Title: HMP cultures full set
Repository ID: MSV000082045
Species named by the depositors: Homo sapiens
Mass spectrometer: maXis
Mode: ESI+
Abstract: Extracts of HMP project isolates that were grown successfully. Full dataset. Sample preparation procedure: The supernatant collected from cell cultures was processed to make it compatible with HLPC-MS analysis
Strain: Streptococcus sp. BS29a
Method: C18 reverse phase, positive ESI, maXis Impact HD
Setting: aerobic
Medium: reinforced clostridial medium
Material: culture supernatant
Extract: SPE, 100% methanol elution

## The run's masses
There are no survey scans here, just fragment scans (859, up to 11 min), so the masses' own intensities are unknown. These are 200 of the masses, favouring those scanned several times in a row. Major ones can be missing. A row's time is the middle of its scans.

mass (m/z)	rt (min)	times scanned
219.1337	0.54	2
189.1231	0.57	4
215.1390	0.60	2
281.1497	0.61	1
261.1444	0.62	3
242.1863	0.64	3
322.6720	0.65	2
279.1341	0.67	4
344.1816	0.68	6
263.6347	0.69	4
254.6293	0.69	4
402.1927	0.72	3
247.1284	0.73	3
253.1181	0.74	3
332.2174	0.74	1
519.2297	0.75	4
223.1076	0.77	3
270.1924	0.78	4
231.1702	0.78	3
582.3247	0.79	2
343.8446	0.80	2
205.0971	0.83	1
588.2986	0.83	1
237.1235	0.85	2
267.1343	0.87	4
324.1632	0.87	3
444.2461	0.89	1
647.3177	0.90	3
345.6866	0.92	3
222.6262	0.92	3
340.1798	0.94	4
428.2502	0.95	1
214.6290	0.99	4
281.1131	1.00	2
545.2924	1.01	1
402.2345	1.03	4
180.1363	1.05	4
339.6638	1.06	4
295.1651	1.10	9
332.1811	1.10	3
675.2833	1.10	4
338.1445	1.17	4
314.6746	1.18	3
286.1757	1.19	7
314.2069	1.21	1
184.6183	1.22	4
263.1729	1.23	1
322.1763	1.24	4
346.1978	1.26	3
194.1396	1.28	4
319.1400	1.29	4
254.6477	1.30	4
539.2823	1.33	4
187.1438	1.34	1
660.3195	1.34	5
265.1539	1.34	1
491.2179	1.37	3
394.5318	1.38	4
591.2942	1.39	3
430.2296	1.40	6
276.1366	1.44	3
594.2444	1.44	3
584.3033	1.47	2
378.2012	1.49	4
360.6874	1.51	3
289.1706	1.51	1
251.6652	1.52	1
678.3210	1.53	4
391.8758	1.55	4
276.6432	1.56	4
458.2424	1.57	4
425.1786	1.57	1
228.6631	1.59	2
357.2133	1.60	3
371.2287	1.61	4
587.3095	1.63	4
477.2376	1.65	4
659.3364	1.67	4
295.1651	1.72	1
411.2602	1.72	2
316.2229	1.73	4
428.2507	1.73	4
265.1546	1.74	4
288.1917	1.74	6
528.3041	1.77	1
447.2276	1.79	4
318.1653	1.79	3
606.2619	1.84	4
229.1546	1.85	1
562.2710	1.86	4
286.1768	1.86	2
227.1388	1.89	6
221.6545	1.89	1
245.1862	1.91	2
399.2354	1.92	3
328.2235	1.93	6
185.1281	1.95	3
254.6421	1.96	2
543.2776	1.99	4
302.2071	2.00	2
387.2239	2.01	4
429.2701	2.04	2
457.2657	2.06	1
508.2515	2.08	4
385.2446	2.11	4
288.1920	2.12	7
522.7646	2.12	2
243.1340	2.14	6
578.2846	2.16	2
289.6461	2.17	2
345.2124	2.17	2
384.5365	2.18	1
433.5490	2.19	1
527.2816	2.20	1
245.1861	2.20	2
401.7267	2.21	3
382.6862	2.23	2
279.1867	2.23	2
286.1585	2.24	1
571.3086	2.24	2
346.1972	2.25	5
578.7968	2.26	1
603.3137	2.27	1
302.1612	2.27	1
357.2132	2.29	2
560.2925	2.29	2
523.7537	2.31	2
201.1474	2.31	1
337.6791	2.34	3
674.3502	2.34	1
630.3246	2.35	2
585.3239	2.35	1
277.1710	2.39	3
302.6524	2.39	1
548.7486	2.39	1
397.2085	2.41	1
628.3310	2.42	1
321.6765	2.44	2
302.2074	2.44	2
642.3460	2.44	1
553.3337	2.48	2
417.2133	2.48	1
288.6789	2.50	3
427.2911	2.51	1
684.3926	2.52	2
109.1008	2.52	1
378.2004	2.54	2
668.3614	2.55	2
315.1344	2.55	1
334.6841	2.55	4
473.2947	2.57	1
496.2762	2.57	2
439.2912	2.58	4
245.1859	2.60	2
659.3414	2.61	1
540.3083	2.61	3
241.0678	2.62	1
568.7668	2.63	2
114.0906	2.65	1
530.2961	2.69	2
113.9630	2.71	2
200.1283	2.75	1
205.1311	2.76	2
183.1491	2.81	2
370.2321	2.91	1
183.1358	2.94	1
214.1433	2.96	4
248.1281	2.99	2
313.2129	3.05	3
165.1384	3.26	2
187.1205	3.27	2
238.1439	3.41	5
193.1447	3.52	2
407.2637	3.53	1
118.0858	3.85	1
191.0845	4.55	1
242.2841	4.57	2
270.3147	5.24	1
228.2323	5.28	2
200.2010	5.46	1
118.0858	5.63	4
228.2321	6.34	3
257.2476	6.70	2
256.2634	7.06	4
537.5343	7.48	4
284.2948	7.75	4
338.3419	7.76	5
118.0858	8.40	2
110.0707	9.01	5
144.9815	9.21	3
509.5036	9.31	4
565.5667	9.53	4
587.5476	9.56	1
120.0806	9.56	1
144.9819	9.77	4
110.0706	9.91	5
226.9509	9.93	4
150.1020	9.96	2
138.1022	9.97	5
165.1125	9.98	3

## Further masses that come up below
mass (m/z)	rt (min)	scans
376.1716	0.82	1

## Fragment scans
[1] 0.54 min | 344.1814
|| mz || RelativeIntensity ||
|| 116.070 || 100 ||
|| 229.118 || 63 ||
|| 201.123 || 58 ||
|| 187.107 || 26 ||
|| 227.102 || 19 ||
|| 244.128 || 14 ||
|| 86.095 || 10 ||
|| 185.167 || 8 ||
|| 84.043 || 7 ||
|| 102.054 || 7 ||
[M+H]+ of C15H25N3O6; a weak lead is Val-Glu-Pro, CC(C)C(N)C(=O)NC(CCC(=O)O)C(=O)N1CCCC1C(=O)O or something close to it. Estimated probability 0.63.
Fragment ions: m/z 84.043 C4H6NO+ | m/z 86.095 C5H12N+ | m/z 102.054 C4H8NO2+ | m/z 116.070 C5H10NO2+ | m/z 187.107 C8H15N2O3+ | m/z 201.123 C9H17N2O3+ | m/z 227.102 C10H15N2O4+ | m/z 229.118 C10H17N2O4+ | m/z 244.128 C10H18N3O4+

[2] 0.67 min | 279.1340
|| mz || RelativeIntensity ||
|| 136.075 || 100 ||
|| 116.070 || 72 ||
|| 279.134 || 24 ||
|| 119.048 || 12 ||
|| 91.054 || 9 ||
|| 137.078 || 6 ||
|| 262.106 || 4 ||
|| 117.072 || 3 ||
C14H18N2O4, seen as [M+H]+. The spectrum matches tyrosyl-proline, NC(Cc1ccc(O)cc1)C(=O)N1CCCC1C(=O)O (MSI level 2).
Fragment ions: m/z 91.054 C7H7+ benzyl/tropylium | m/z 116.070 C5H10NO2+ (*N1CCCC1C(=O)O) | m/z 119.048 C8H7O+ | m/z 136.075 C8H10NO+ tyrosine immonium | m/z 262.106 C14H16NO4+ loss of NH3 | m/z 279.134 precursor

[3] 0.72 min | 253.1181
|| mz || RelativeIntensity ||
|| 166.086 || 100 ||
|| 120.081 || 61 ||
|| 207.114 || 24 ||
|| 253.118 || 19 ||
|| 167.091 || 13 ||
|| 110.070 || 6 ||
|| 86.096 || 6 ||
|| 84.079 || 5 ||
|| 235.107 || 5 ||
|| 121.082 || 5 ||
Formula C12H16N2O4, ion [M+H]+. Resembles Ser-phe (NC(CO)C(=O)NC(Cc1ccccc1)C(=O)O) but not peak for peak; possibly an isomer.
Fragment ions: m/z 86.096 C5H12N+ | m/z 120.081 C8H10N+ | m/z 166.086 C9H12NO2+ loss of C3H5NO2 | m/z 235.107 C12H15N2O3+ loss of H2O | m/z 253.118 precursor

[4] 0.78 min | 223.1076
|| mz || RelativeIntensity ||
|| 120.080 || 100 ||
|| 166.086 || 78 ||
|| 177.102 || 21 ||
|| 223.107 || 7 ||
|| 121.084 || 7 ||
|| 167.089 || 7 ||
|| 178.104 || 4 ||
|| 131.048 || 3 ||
Neutral formula C11H14N2O3 ([M+H]+); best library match Glycyl-L-phenylalanine, SMILES NCC(=O)NC(Cc1ccccc1)C(=O)O.
Fragment ions: m/z 120.080 C8H10N+ phenylalanine immonium | m/z 131.048 C9H7O+ loss of C2H8N2O2 | m/z 166.086 C9H12NO2+ (*NC(Cc1ccccc1)C(=O)O) | m/z 177.102 C10H13N2O+ loss of CH2O2 | m/z 223.107 precursor

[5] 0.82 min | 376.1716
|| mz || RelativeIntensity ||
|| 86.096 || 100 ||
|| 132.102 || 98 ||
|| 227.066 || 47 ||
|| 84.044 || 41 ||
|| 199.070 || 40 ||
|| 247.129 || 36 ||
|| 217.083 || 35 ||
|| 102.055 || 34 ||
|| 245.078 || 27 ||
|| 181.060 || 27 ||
[M+H]+ of C15H25N3O8; a weak lead is Glu-Asp-Ile, CCC(C)C(NC(=O)C(CC(=O)O)NC(=O)C(N)CCC(=O)O)C(=O)O or something close to it. Estimated probability 0.52.
Chance of each structure for C15H25N3O8 [M+H]+: Glu-Asp-Ile, CCC(C)C(NC(=O)C(CC(=O)O)NC(=O)C(N)CCC(=O)O)C(=O)O (0.28) | Glu-Asp-Leu, CC(C)CC(NC(=O)C(CC(=O)O)NC(=O)C(N)CCC(=O)O)C(=O)O (0.05) | none of these (0.67)
Fragment ions: m/z 84.044 C4H6NO+ | m/z 86.096 C5H12N+ | m/z 102.055 C4H8NO2+ | m/z 132.102 C6H14NO2+ | m/z 181.060 C8H9N2O3+ | m/z 199.070 C8H11N2O4+ | m/z 217.083 C13H13O3+ | m/z 227.066 C9H11N2O5+ | m/z 245.078 C9H13N2O6+ | m/z 247.129 C10H19N2O5+

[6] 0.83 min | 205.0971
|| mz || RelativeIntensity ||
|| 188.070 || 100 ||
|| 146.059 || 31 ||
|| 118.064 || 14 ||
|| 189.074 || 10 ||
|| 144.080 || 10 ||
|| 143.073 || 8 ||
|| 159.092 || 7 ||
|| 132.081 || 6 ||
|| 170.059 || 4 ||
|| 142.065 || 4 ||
[M+H]+, C11H12N2O2, NC(Cc1c[nH]c2ccccc12)C(=O)O, Tryptophan [level 2] The isomer O=C(O)CNCc1c[nH]c2ccccc12 fits about as well.
Fragment ions: m/z 118.064 C8H8N+ loss of C3H5NO2 | m/z 132.081 C9H10N+ loss of C2H3NO2 | m/z 142.065 C10H8N+ loss of CH5NO2 | m/z 144.080 C10H10N+ loss of CH3NO2 | m/z 146.059 C9H8NO+ loss of C2H5NO | m/z 159.092 C10H11N2+ loss of CH2O2 | m/z 170.059 C11H8NO+ loss of H2O + NH3 | m/z 188.070 C11H10NO2+ loss of NH3

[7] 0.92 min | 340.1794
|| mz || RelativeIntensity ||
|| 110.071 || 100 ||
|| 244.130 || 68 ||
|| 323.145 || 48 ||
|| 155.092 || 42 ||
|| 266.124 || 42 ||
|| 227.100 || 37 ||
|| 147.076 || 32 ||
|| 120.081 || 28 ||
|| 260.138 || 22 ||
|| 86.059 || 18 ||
[M+H]+ of C18H21N5O2; a weak lead is Alogliptin, Cn1c(=O)cc(N2CCCC(N)C2)n(Cc2ccccc2C#N)c1=O or something close to it. This scan alone may not settle the call. Estimated probability 0.60.
Chance of each structure for C18H21N5O2 [M+H]+: Alogliptin, Cn1c(=O)cc(N2CCCC(N)C2)n(Cc2ccccc2C#N)c1=O (0.31) | none of these (0.69)
Fragment ions: m/z 86.059 C4H8NO+ | m/z 110.071 C5H8N3+ | m/z 120.081 C8H10N+ | m/z 155.092 C6H11N4O+ | m/z 244.130 C13H16N4O+• | m/z 260.138 C14H18N3O2+ loss of C4H4N2

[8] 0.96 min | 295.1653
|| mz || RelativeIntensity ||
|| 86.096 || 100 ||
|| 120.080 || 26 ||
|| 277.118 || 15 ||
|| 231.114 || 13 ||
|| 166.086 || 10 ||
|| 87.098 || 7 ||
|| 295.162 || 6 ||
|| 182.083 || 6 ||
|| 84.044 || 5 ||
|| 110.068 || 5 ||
C15H23N2O4+; most likely C15H22N2O4 as [M+H]+. No structure assigned. This scan alone may not settle the call. Estimated probability 0.92.
Chance of each structure for C15H22N2O4 [M+H]+: Ile-Tyr, CCC(C)C(N)C(=O)NC(Cc1ccc(O)cc1)C(=O)O (0.06) | H-Leu-Tyr-OH, CC(C)CC(N)C(=O)NC(Cc1ccc(O)cc1)C(=O)O (0.04) | none of these (0.90)
Fragment ions: m/z 84.044 C4H6NO+ | m/z 86.096 C5H12N+ | m/z 120.080 C8H10N+ | m/z 166.086 C9H12NO2+ | m/z 295.162 precursor

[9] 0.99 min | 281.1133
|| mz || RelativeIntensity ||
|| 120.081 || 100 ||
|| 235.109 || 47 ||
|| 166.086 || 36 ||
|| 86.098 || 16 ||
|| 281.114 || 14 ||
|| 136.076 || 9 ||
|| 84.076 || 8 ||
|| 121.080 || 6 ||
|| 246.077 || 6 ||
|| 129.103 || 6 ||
Asp-Phe, NC(CC(=O)O)C(=O)NC(Cc1ccccc1)C(=O)O or a close isomer (C13H16N2O5, [M+H]+). Estimated probability 0.93.
Fragment ions: m/z 120.081 C8H10N+ | m/z 129.103 C6H13N2O+ | m/z 136.076 C8H10NO+ | m/z 166.086 C9H12NO2+ | m/z 281.114 precursor

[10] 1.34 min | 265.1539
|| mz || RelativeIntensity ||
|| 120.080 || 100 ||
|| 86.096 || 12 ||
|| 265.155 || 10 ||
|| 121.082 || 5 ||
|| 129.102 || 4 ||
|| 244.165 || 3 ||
[M+H]+ of Phenylalanylvaline (C14H20N2O3); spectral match. CC(C)C(NC(=O)C(N)Cc1ccccc1)C(=O)O.
Fragment ions: m/z 86.096 C5H12N+ | m/z 120.080 C8H10N+ phenylalanine immonium | m/z 129.102 C6H13N2O+ | m/z 265.155 precursor

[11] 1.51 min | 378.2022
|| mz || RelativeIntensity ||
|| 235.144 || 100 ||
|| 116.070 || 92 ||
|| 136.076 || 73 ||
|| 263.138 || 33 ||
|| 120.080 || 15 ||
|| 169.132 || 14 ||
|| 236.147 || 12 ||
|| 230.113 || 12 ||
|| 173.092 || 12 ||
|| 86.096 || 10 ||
[M+H]+ of C19H27N3O5; a weak lead is Tyr-Val-Pro, CC(C)C(NC(=O)C(N)Cc1ccc(O)cc1)C(=O)N1CCCC1C(=O)O or something close to it. Estimated probability 0.67. Likely class: Carboxylic acids and derivatives.
Fragment ions: m/z 86.096 C5H12N+ | m/z 116.070 C5H10NO2+ | m/z 120.080 C8H10N+ | m/z 136.076 C8H10NO+ | m/z 169.132 C9H17N2O+ | m/z 173.092 C7H13N2O3+ | m/z 230.113 C9H16N3O4+ | m/z 235.144 C13H19N2O2+ | m/z 263.138 C14H19N2O3+

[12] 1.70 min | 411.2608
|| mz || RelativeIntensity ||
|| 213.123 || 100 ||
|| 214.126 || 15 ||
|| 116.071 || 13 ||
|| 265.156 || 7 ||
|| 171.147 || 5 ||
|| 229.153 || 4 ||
Likely CC(C)C(N)C(=O)NC(C(=O)N1CCCC1C(=O)N1CCCC1C(=O)O)C(C)C or a close isomer (C20H34N4O5, [M+H]+). Estimated probability 0.77.
Fragment ions: m/z 116.071 C5H10NO2+ | m/z 213.123 C10H17N2O3+

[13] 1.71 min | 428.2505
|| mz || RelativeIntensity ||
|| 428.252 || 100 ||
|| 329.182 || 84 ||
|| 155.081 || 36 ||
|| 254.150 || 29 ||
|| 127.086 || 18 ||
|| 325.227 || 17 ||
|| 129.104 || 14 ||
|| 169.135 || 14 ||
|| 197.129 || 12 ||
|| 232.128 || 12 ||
Likely CC(C)C(N)C(=O)N1CCCC1C(=O)NCC(=O)NC(C(=O)NCC(=O)O)C(C)C or a close isomer (C19H33N5O6, [M+H]+). Estimated probability 0.74.
Fragment ions: m/z 127.086 C6H11N2O+ | m/z 155.081 C7H11N2O2+ | m/z 197.129 C10H17N2O2+ | m/z 232.128 C9H18N3O4+ | m/z 428.252 precursor

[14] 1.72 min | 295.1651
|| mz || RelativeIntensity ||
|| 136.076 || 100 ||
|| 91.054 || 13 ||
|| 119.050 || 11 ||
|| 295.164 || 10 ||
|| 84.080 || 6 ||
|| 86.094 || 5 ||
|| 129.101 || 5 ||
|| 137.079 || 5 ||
H-Tyr-Leu-OH, CC(C)CC(NC(=O)C(N)Cc1ccc(O)cc1)C(=O)O or a close isomer (C15H22N2O4, [M+H]+). Estimated probability 0.93. Likely class: Carboxylic acids and derivatives.
Chance of each structure for C15H22N2O4 [M+H]+: H-Tyr-Leu-OH, CC(C)CC(NC(=O)C(N)Cc1ccc(O)cc1)C(=O)O (0.40) | H-Tyr-Ile-OH, CCC(C)C(NC(=O)C(N)Cc1ccc(O)cc1)C(=O)O (0.09) | none of these (0.51)
Fragment ions: m/z 84.080 C5H10N+ | m/z 91.054 C7H7+ | m/z 119.050 C8H7O+ | m/z 129.101 C6H13N2O+ | m/z 136.076 C8H10NO+ | m/z 295.164 precursor

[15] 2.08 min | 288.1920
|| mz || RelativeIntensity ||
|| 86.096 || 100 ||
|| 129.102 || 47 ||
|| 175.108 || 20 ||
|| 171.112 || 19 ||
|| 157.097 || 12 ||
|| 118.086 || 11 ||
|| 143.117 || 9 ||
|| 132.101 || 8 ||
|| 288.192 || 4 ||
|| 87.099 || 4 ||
C13H26N3O4+; most likely C13H25N3O4 as [M+H]+. No structure assigned. Estimated probability 1.00.
Chance of each structure for C13H25N3O4 [M+H]+: Gly-Val-Leu, CC(C)CC(NC(=O)C(NC(=O)CN)C(C)C)C(=O)O (0.10) | Gly-Leu-Val, CC(C)CC(NC(=O)CN)C(=O)NC(C(=O)O)C(C)C (0.08) | Leu-Gly-Val, CC(C)CC(N)C(=O)NCC(=O)NC(C(=O)O)C(C)C (0.07) | Gly-Ile-Val, CCC(C)C(NC(=O)CN)C(=O)NC(C(=O)O)C(C)C (0.06) | Gly-Val-Ile, CCC(C)C(NC(=O)C(NC(=O)CN)C(C)C)C(=O)O (0.05) | none of these (0.64)
Fragment ions: m/z 86.096 C5H12N+ | m/z 118.086 C5H12NO2+ | m/z 129.102 C6H13N2O+ | m/z 132.101 C6H14NO2+ | m/z 143.117 C7H15N2O+ | m/z 157.097 C7H13N2O2+ | m/z 171.112 C8H15N2O2+ | m/z 175.108 C7H15N2O3+ | m/z 288.192 precursor

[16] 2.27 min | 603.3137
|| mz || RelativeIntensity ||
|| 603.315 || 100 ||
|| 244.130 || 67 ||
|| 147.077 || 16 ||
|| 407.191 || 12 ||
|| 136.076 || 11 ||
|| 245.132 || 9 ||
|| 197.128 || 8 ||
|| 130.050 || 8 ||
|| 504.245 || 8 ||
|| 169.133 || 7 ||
Likely CC(C)C(N)C(=O)N1CCCC1C(=O)NC(Cc1ccc(O)cc1)C(=O)N1CCCC1C(=O)NC(CCC(N)=O)C(=O)O or a close isomer (C29H42N6O8, [M+H]+). Estimated probability 0.75. Likely class: Polypeptides.
Fragment ions: m/z 130.050 C5H8NO3+ | m/z 136.076 C8H10NO+ | m/z 147.077 C5H11N2O3+ | m/z 169.133 C9H17N2O+ | m/z 197.128 C10H17N2O2+ | m/z 407.191 C19H27N4O6+ | m/z 504.245 C24H34N5O7+ loss of C5H9NO | m/z 603.315 precursor

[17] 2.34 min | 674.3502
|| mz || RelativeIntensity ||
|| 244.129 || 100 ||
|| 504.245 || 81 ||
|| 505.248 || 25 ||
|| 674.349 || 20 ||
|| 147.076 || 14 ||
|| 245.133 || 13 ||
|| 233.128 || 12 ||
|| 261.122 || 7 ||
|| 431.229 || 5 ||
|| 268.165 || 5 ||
[M+H]+ of C32H47N7O9; a weak lead is CC(N)C(=O)NC(C(=O)N1CCCC1C(=O)NC(Cc1ccc(O)cc1)C(=O)N1CCCC1C(=O)NC(CCC(N)=O)C(=O)O)C(C)C or something close to it. Estimated probability 0.51.
Fragment ions: m/z 147.076 C5H11N2O3+ | m/z 233.128 C13H17N2O2+ | m/z 261.122 C14H17N2O3+ | m/z 268.165 C13H22N3O3+

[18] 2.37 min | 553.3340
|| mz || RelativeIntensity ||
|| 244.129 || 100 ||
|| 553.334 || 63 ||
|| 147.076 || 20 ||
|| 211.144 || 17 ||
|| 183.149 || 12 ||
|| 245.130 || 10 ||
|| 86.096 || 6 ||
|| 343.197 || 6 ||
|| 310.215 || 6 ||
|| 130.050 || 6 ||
[M+H]+ of C26H44N6O7; a weak lead is CC(C)CC(N)C(=O)N1CCCC1C(=O)NC(C(=O)N1CCCC1C(=O)NC(CCC(N)=O)C(=O)O)C(C)C or something close to it. Estimated probability 0.54.
Fragment ions: m/z 86.096 C5H12N+ | m/z 130.050 C5H8NO3+ | m/z 147.076 C5H11N2O3+ | m/z 183.149 C10H19N2O+ | m/z 211.144 C11H19N2O2+ | m/z 244.129 C10H18N3O4+ | m/z 310.215 C21H28NO+ | m/z 343.197 C15H27N4O5+ | m/z 553.334 precursor

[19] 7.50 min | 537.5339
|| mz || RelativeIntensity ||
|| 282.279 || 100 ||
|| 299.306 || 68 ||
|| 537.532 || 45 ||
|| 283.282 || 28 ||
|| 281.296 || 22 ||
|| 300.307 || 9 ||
[M+H]+ of C34H68N2O2; a weak lead is N-[2-(hexadecanoylamino)ethyl]hexadecanamide, CCCCCCCCCCCCCCCC(=O)NCCNC(=O)CCCCCCCCCCCCCCC or something close to it. Estimated probability 0.67. Likely class: Fatty Acyls.
Fragment ions: m/z 281.296 C18H37N2+ | m/z 282.279 C18H36NO+ | m/z 299.306 C18H39N2O+ | m/z 537.532 precursor

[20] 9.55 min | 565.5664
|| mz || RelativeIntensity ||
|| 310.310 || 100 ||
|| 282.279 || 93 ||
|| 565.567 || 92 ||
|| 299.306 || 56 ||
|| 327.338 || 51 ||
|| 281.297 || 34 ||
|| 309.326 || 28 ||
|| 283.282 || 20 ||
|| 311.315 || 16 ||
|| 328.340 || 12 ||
Likely N-[2-(hexadecanoylamino)ethyl]octadecanamide, CCCCCCCCCCCCCCCCCC(=O)NCCNC(=O)CCCCCCCCCCCCCCC or a close isomer (C36H72N2O2, [M+H]+). Estimated probability 0.73. Likely class: Fatty Acyls.
Fragment ions: m/z 282.279 C18H36NO+ | m/z 299.306 C18H39N2O+ | m/z 309.326 C20H41N2+ | m/z 310.310 C20H40NO+ | m/z 327.338 C20H43N2O+ | m/z 565.567 precursor

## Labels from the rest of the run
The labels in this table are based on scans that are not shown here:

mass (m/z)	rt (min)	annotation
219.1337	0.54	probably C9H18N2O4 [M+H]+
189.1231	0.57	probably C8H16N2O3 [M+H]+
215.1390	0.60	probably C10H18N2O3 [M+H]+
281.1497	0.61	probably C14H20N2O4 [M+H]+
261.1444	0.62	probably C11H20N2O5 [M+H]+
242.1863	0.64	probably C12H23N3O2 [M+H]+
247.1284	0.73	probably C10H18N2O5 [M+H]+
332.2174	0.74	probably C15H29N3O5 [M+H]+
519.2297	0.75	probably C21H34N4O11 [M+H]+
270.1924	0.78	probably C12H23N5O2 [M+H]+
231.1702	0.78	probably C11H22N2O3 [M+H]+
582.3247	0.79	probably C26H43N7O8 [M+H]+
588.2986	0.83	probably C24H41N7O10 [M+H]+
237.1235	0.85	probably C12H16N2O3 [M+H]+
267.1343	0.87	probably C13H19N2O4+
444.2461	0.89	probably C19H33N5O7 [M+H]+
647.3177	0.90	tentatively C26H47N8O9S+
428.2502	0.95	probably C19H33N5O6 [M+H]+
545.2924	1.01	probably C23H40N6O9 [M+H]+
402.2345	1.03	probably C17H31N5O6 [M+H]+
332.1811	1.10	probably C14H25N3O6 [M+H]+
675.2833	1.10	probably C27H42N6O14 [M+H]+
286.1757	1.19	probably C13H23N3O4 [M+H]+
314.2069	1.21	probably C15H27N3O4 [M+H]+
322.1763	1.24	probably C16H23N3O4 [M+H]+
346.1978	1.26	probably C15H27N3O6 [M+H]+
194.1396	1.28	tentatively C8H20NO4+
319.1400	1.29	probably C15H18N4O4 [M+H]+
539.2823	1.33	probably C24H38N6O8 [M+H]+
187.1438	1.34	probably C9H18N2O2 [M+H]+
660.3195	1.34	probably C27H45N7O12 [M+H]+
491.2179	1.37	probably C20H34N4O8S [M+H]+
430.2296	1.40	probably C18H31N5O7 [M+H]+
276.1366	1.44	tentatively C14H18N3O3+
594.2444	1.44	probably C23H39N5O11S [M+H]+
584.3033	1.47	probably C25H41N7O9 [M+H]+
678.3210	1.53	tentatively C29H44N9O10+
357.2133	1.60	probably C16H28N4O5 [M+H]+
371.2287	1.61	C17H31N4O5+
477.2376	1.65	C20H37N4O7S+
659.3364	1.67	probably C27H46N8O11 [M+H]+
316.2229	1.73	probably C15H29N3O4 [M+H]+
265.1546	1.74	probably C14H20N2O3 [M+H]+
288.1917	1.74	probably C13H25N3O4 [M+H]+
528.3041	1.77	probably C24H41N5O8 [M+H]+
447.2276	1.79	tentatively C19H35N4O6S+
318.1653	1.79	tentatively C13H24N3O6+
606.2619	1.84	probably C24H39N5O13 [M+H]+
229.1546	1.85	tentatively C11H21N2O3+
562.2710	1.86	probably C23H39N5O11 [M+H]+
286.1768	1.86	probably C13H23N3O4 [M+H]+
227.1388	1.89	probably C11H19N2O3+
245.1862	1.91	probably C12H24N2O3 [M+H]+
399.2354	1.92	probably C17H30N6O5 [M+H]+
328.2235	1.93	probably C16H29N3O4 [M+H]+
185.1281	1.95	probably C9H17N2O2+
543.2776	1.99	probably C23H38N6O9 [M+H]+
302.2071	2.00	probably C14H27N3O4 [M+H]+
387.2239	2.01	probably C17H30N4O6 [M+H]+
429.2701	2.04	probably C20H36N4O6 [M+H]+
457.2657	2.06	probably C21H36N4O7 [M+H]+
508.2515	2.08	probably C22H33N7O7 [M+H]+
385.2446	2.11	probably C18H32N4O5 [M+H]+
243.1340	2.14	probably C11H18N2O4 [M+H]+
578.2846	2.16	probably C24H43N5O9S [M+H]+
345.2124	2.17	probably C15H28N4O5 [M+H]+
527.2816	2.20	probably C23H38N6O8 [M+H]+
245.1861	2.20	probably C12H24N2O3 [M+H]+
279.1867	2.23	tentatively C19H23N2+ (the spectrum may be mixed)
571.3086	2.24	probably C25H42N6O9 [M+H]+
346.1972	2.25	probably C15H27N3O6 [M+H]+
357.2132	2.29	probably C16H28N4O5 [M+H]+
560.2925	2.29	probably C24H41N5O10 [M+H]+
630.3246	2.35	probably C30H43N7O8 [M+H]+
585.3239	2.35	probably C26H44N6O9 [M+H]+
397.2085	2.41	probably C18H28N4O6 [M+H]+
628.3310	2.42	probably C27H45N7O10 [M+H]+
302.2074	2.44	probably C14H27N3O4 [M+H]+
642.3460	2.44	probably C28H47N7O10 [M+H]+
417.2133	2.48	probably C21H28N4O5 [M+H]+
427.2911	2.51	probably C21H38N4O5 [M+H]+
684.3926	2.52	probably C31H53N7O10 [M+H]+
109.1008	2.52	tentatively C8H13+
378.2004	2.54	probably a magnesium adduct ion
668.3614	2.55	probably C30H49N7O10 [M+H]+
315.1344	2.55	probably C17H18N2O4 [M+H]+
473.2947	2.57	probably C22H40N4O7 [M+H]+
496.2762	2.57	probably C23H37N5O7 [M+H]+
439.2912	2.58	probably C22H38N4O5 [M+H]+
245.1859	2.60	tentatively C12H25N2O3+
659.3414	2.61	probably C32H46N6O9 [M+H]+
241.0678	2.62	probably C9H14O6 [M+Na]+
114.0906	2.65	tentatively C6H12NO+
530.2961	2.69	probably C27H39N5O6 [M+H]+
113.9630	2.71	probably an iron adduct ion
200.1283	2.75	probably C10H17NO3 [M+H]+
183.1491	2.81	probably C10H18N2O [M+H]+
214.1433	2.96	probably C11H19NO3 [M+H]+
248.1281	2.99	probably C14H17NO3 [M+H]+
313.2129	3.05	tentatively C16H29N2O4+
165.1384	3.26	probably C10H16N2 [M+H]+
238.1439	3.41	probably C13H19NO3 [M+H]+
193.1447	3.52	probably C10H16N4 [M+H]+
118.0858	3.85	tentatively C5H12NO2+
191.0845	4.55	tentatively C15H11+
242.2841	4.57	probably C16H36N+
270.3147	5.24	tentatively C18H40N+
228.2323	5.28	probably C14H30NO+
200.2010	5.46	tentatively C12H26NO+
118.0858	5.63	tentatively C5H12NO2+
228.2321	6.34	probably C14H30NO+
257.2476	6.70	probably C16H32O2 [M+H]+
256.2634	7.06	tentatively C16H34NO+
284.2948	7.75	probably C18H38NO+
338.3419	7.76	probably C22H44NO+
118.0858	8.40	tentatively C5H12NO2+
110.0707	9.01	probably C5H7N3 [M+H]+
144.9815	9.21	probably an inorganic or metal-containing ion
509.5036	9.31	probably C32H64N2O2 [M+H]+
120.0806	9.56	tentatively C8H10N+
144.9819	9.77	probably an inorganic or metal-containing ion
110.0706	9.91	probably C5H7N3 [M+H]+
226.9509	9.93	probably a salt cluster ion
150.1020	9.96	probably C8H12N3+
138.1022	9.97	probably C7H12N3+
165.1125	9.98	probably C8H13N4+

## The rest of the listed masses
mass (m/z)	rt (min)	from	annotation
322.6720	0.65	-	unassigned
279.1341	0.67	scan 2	putatively tyrosyl-proline, C14H18N2O4 [M+H]+
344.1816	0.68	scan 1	tentatively Val-Glu-Pro or an isomer, C15H25N3O6 [M+H]+
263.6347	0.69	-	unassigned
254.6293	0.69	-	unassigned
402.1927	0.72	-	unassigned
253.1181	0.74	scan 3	tentatively Ser-phe or an isomer, C12H16N2O4 [M+H]+
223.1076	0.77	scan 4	putatively Glycyl-L-phenylalanine, C11H14N2O3 [M+H]+
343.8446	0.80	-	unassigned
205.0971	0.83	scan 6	putatively Tryptophan or an isomer, C11H12N2O2 [M+H]+
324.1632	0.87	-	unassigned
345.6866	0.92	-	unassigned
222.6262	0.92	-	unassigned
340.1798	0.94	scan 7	tentatively Alogliptin or an isomer, C18H21N5O2 [M+H]+
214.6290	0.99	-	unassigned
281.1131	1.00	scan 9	Asp-Phe or an isomer, C13H16N2O5 [M+H]+
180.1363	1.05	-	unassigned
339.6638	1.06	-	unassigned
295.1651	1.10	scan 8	probably C15H22N2O4 [M+H]+
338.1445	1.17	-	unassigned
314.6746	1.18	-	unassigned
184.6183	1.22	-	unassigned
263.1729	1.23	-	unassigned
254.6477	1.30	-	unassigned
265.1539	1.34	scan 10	putatively Phenylalanylvaline, C14H20N2O3 [M+H]+
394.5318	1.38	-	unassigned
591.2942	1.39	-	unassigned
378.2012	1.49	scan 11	tentatively Tyr-Val-Pro or an isomer, C19H27N3O5 [M+H]+
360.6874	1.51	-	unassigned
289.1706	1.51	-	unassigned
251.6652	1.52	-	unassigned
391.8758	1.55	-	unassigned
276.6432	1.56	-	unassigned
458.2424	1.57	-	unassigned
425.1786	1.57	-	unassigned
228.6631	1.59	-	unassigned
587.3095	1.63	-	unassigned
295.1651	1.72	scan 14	H-Tyr-Leu-OH or an isomer, C15H22N2O4 [M+H]+
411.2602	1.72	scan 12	likely CC(C)C(N)C(=O)NC(C(=O)N1CCCC1C(=O)N1CCCC1C(=O)O)C(C)C or an isomer, C20H34N4O5 [M+H]+
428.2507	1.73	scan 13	likely CC(C)C(N)C(=O)N1CCCC1C(=O)NCC(=O)NC(C(=O)NCC(=O)O)C(C)C or an isomer, C19H33N5O6 [M+H]+
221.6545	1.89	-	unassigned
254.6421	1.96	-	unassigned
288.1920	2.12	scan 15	probably C13H25N3O4 [M+H]+
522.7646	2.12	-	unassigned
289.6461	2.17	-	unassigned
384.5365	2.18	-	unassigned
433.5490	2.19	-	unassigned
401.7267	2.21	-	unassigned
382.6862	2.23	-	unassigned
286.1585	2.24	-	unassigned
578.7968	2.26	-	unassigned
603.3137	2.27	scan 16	likely CC(C)C(N)C(=O)N1CCCC1C(=O)NC(Cc1ccc(O)cc1)C(=O)N1CCCC1C(=O)NC(CCC(N)=O)C(=O)O or an isomer, C29H42N6O8 [M+H]+
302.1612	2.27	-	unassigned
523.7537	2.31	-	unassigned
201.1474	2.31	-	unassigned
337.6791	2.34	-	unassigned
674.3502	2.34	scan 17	tentatively CC(N)C(=O)NC(C(=O)N1CCCC1C(=O)NC(Cc1ccc(O)cc1)C(=O)N1CCCC1C(=O)NC(CCC(N)=O)C(=O)O)C(C)C or an isomer, C32H47N7O9 [M+H]+
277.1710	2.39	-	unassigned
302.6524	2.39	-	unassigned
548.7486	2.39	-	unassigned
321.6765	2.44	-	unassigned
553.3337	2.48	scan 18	tentatively CC(C)CC(N)C(=O)N1CCCC1C(=O)NC(C(=O)N1CCCC1C(=O)NC(CCC(N)=O)C(=O)O)C(C)C or an isomer, C26H44N6O7 [M+H]+
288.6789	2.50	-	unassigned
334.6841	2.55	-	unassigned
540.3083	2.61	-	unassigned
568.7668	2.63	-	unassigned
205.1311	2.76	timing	probably [M+Na]+ of the molecule that gives 183.1491 (C10H18N2O)
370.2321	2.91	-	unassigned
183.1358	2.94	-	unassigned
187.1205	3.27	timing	probably [M+Na]+ of the molecule that gives 165.1384 (C10H16N2)
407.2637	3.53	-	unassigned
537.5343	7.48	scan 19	tentatively N-[2-(hexadecanoylamino)ethyl]hexadecanamide or an isomer, C34H68N2O2 [M+H]+, usually a lab contaminant
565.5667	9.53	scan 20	likely N-[2-(hexadecanoylamino)ethyl]octadecanamide or an isomer, C36H72N2O2 [M+H]+, usually a lab contaminant
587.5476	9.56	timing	probably [M+Na]+ of the molecule that gives 565.5667 (likely N-[2-(hexadecanoylamino)ethyl]octadecanamide or an isomer), usually a lab contaminant
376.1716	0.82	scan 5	tentatively Glu-Asp-Ile or an isomer, C15H25N3O8 [M+H]+

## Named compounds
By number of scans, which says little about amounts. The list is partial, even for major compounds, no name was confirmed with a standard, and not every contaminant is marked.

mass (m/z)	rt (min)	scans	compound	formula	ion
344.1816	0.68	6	tentatively Val-Glu-Pro or an isomer	C15H25N3O6	[M+H]+
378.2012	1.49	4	tentatively Tyr-Val-Pro or an isomer	C19H27N3O5	[M+H]+
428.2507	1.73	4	likely CC(C)C(N)C(=O)N1CCCC1C(=O)NCC(=O)NC(C(=O)NCC(=O)O)C(C)C or an isomer	C19H33N5O6	[M+H]+
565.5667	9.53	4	likely N-[2-(hexadecanoylamino)ethyl]octadecanamide or an isomer, usually a lab contaminant	C36H72N2O2	[M+H]+
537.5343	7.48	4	tentatively N-[2-(hexadecanoylamino)ethyl]hexadecanamide or an isomer, usually a lab contaminant	C34H68N2O2	[M+H]+
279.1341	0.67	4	putatively tyrosyl-proline	C14H18N2O4	[M+H]+
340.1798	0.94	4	tentatively Alogliptin or an isomer	C18H21N5O2	[M+H]+
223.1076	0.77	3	putatively Glycyl-L-phenylalanine	C11H14N2O3	[M+H]+
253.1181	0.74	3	tentatively Ser-phe or an isomer	C12H16N2O4	[M+H]+
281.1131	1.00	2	Asp-Phe or an isomer	C13H16N2O5	[M+H]+
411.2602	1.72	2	likely CC(C)C(N)C(=O)NC(C(=O)N1CCCC1C(=O)N1CCCC1C(=O)O)C(C)C or an isomer	C20H34N4O5	[M+H]+
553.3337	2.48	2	tentatively CC(C)CC(N)C(=O)N1CCCC1C(=O)NC(C(=O)N1CCCC1C(=O)NC(CCC(N)=O)C(=O)O)C(C)C or an isomer	C26H44N6O7	[M+H]+
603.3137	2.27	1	likely CC(C)C(N)C(=O)N1CCCC1C(=O)NC(Cc1ccc(O)cc1)C(=O)N1CCCC1C(=O)NC(CCC(N)=O)C(=O)O or an isomer	C29H42N6O8	[M+H]+
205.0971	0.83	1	putatively Tryptophan or an isomer	C11H12N2O2	[M+H]+
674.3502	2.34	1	tentatively CC(N)C(=O)NC(C(=O)N1CCCC1C(=O)NC(Cc1ccc(O)cc1)C(=O)N1CCCC1C(=O)NC(CCC(N)=O)C(=O)O)C(C)C or an isomer	C32H47N7O9	[M+H]+
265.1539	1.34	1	putatively Phenylalanylvaline	C14H20N2O3	[M+H]+
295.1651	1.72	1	H-Tyr-Leu-OH or an isomer	C15H22N2O4	[M+H]+
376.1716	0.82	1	tentatively Glu-Asp-Ile or an isomer	C15H25N3O8	[M+H]+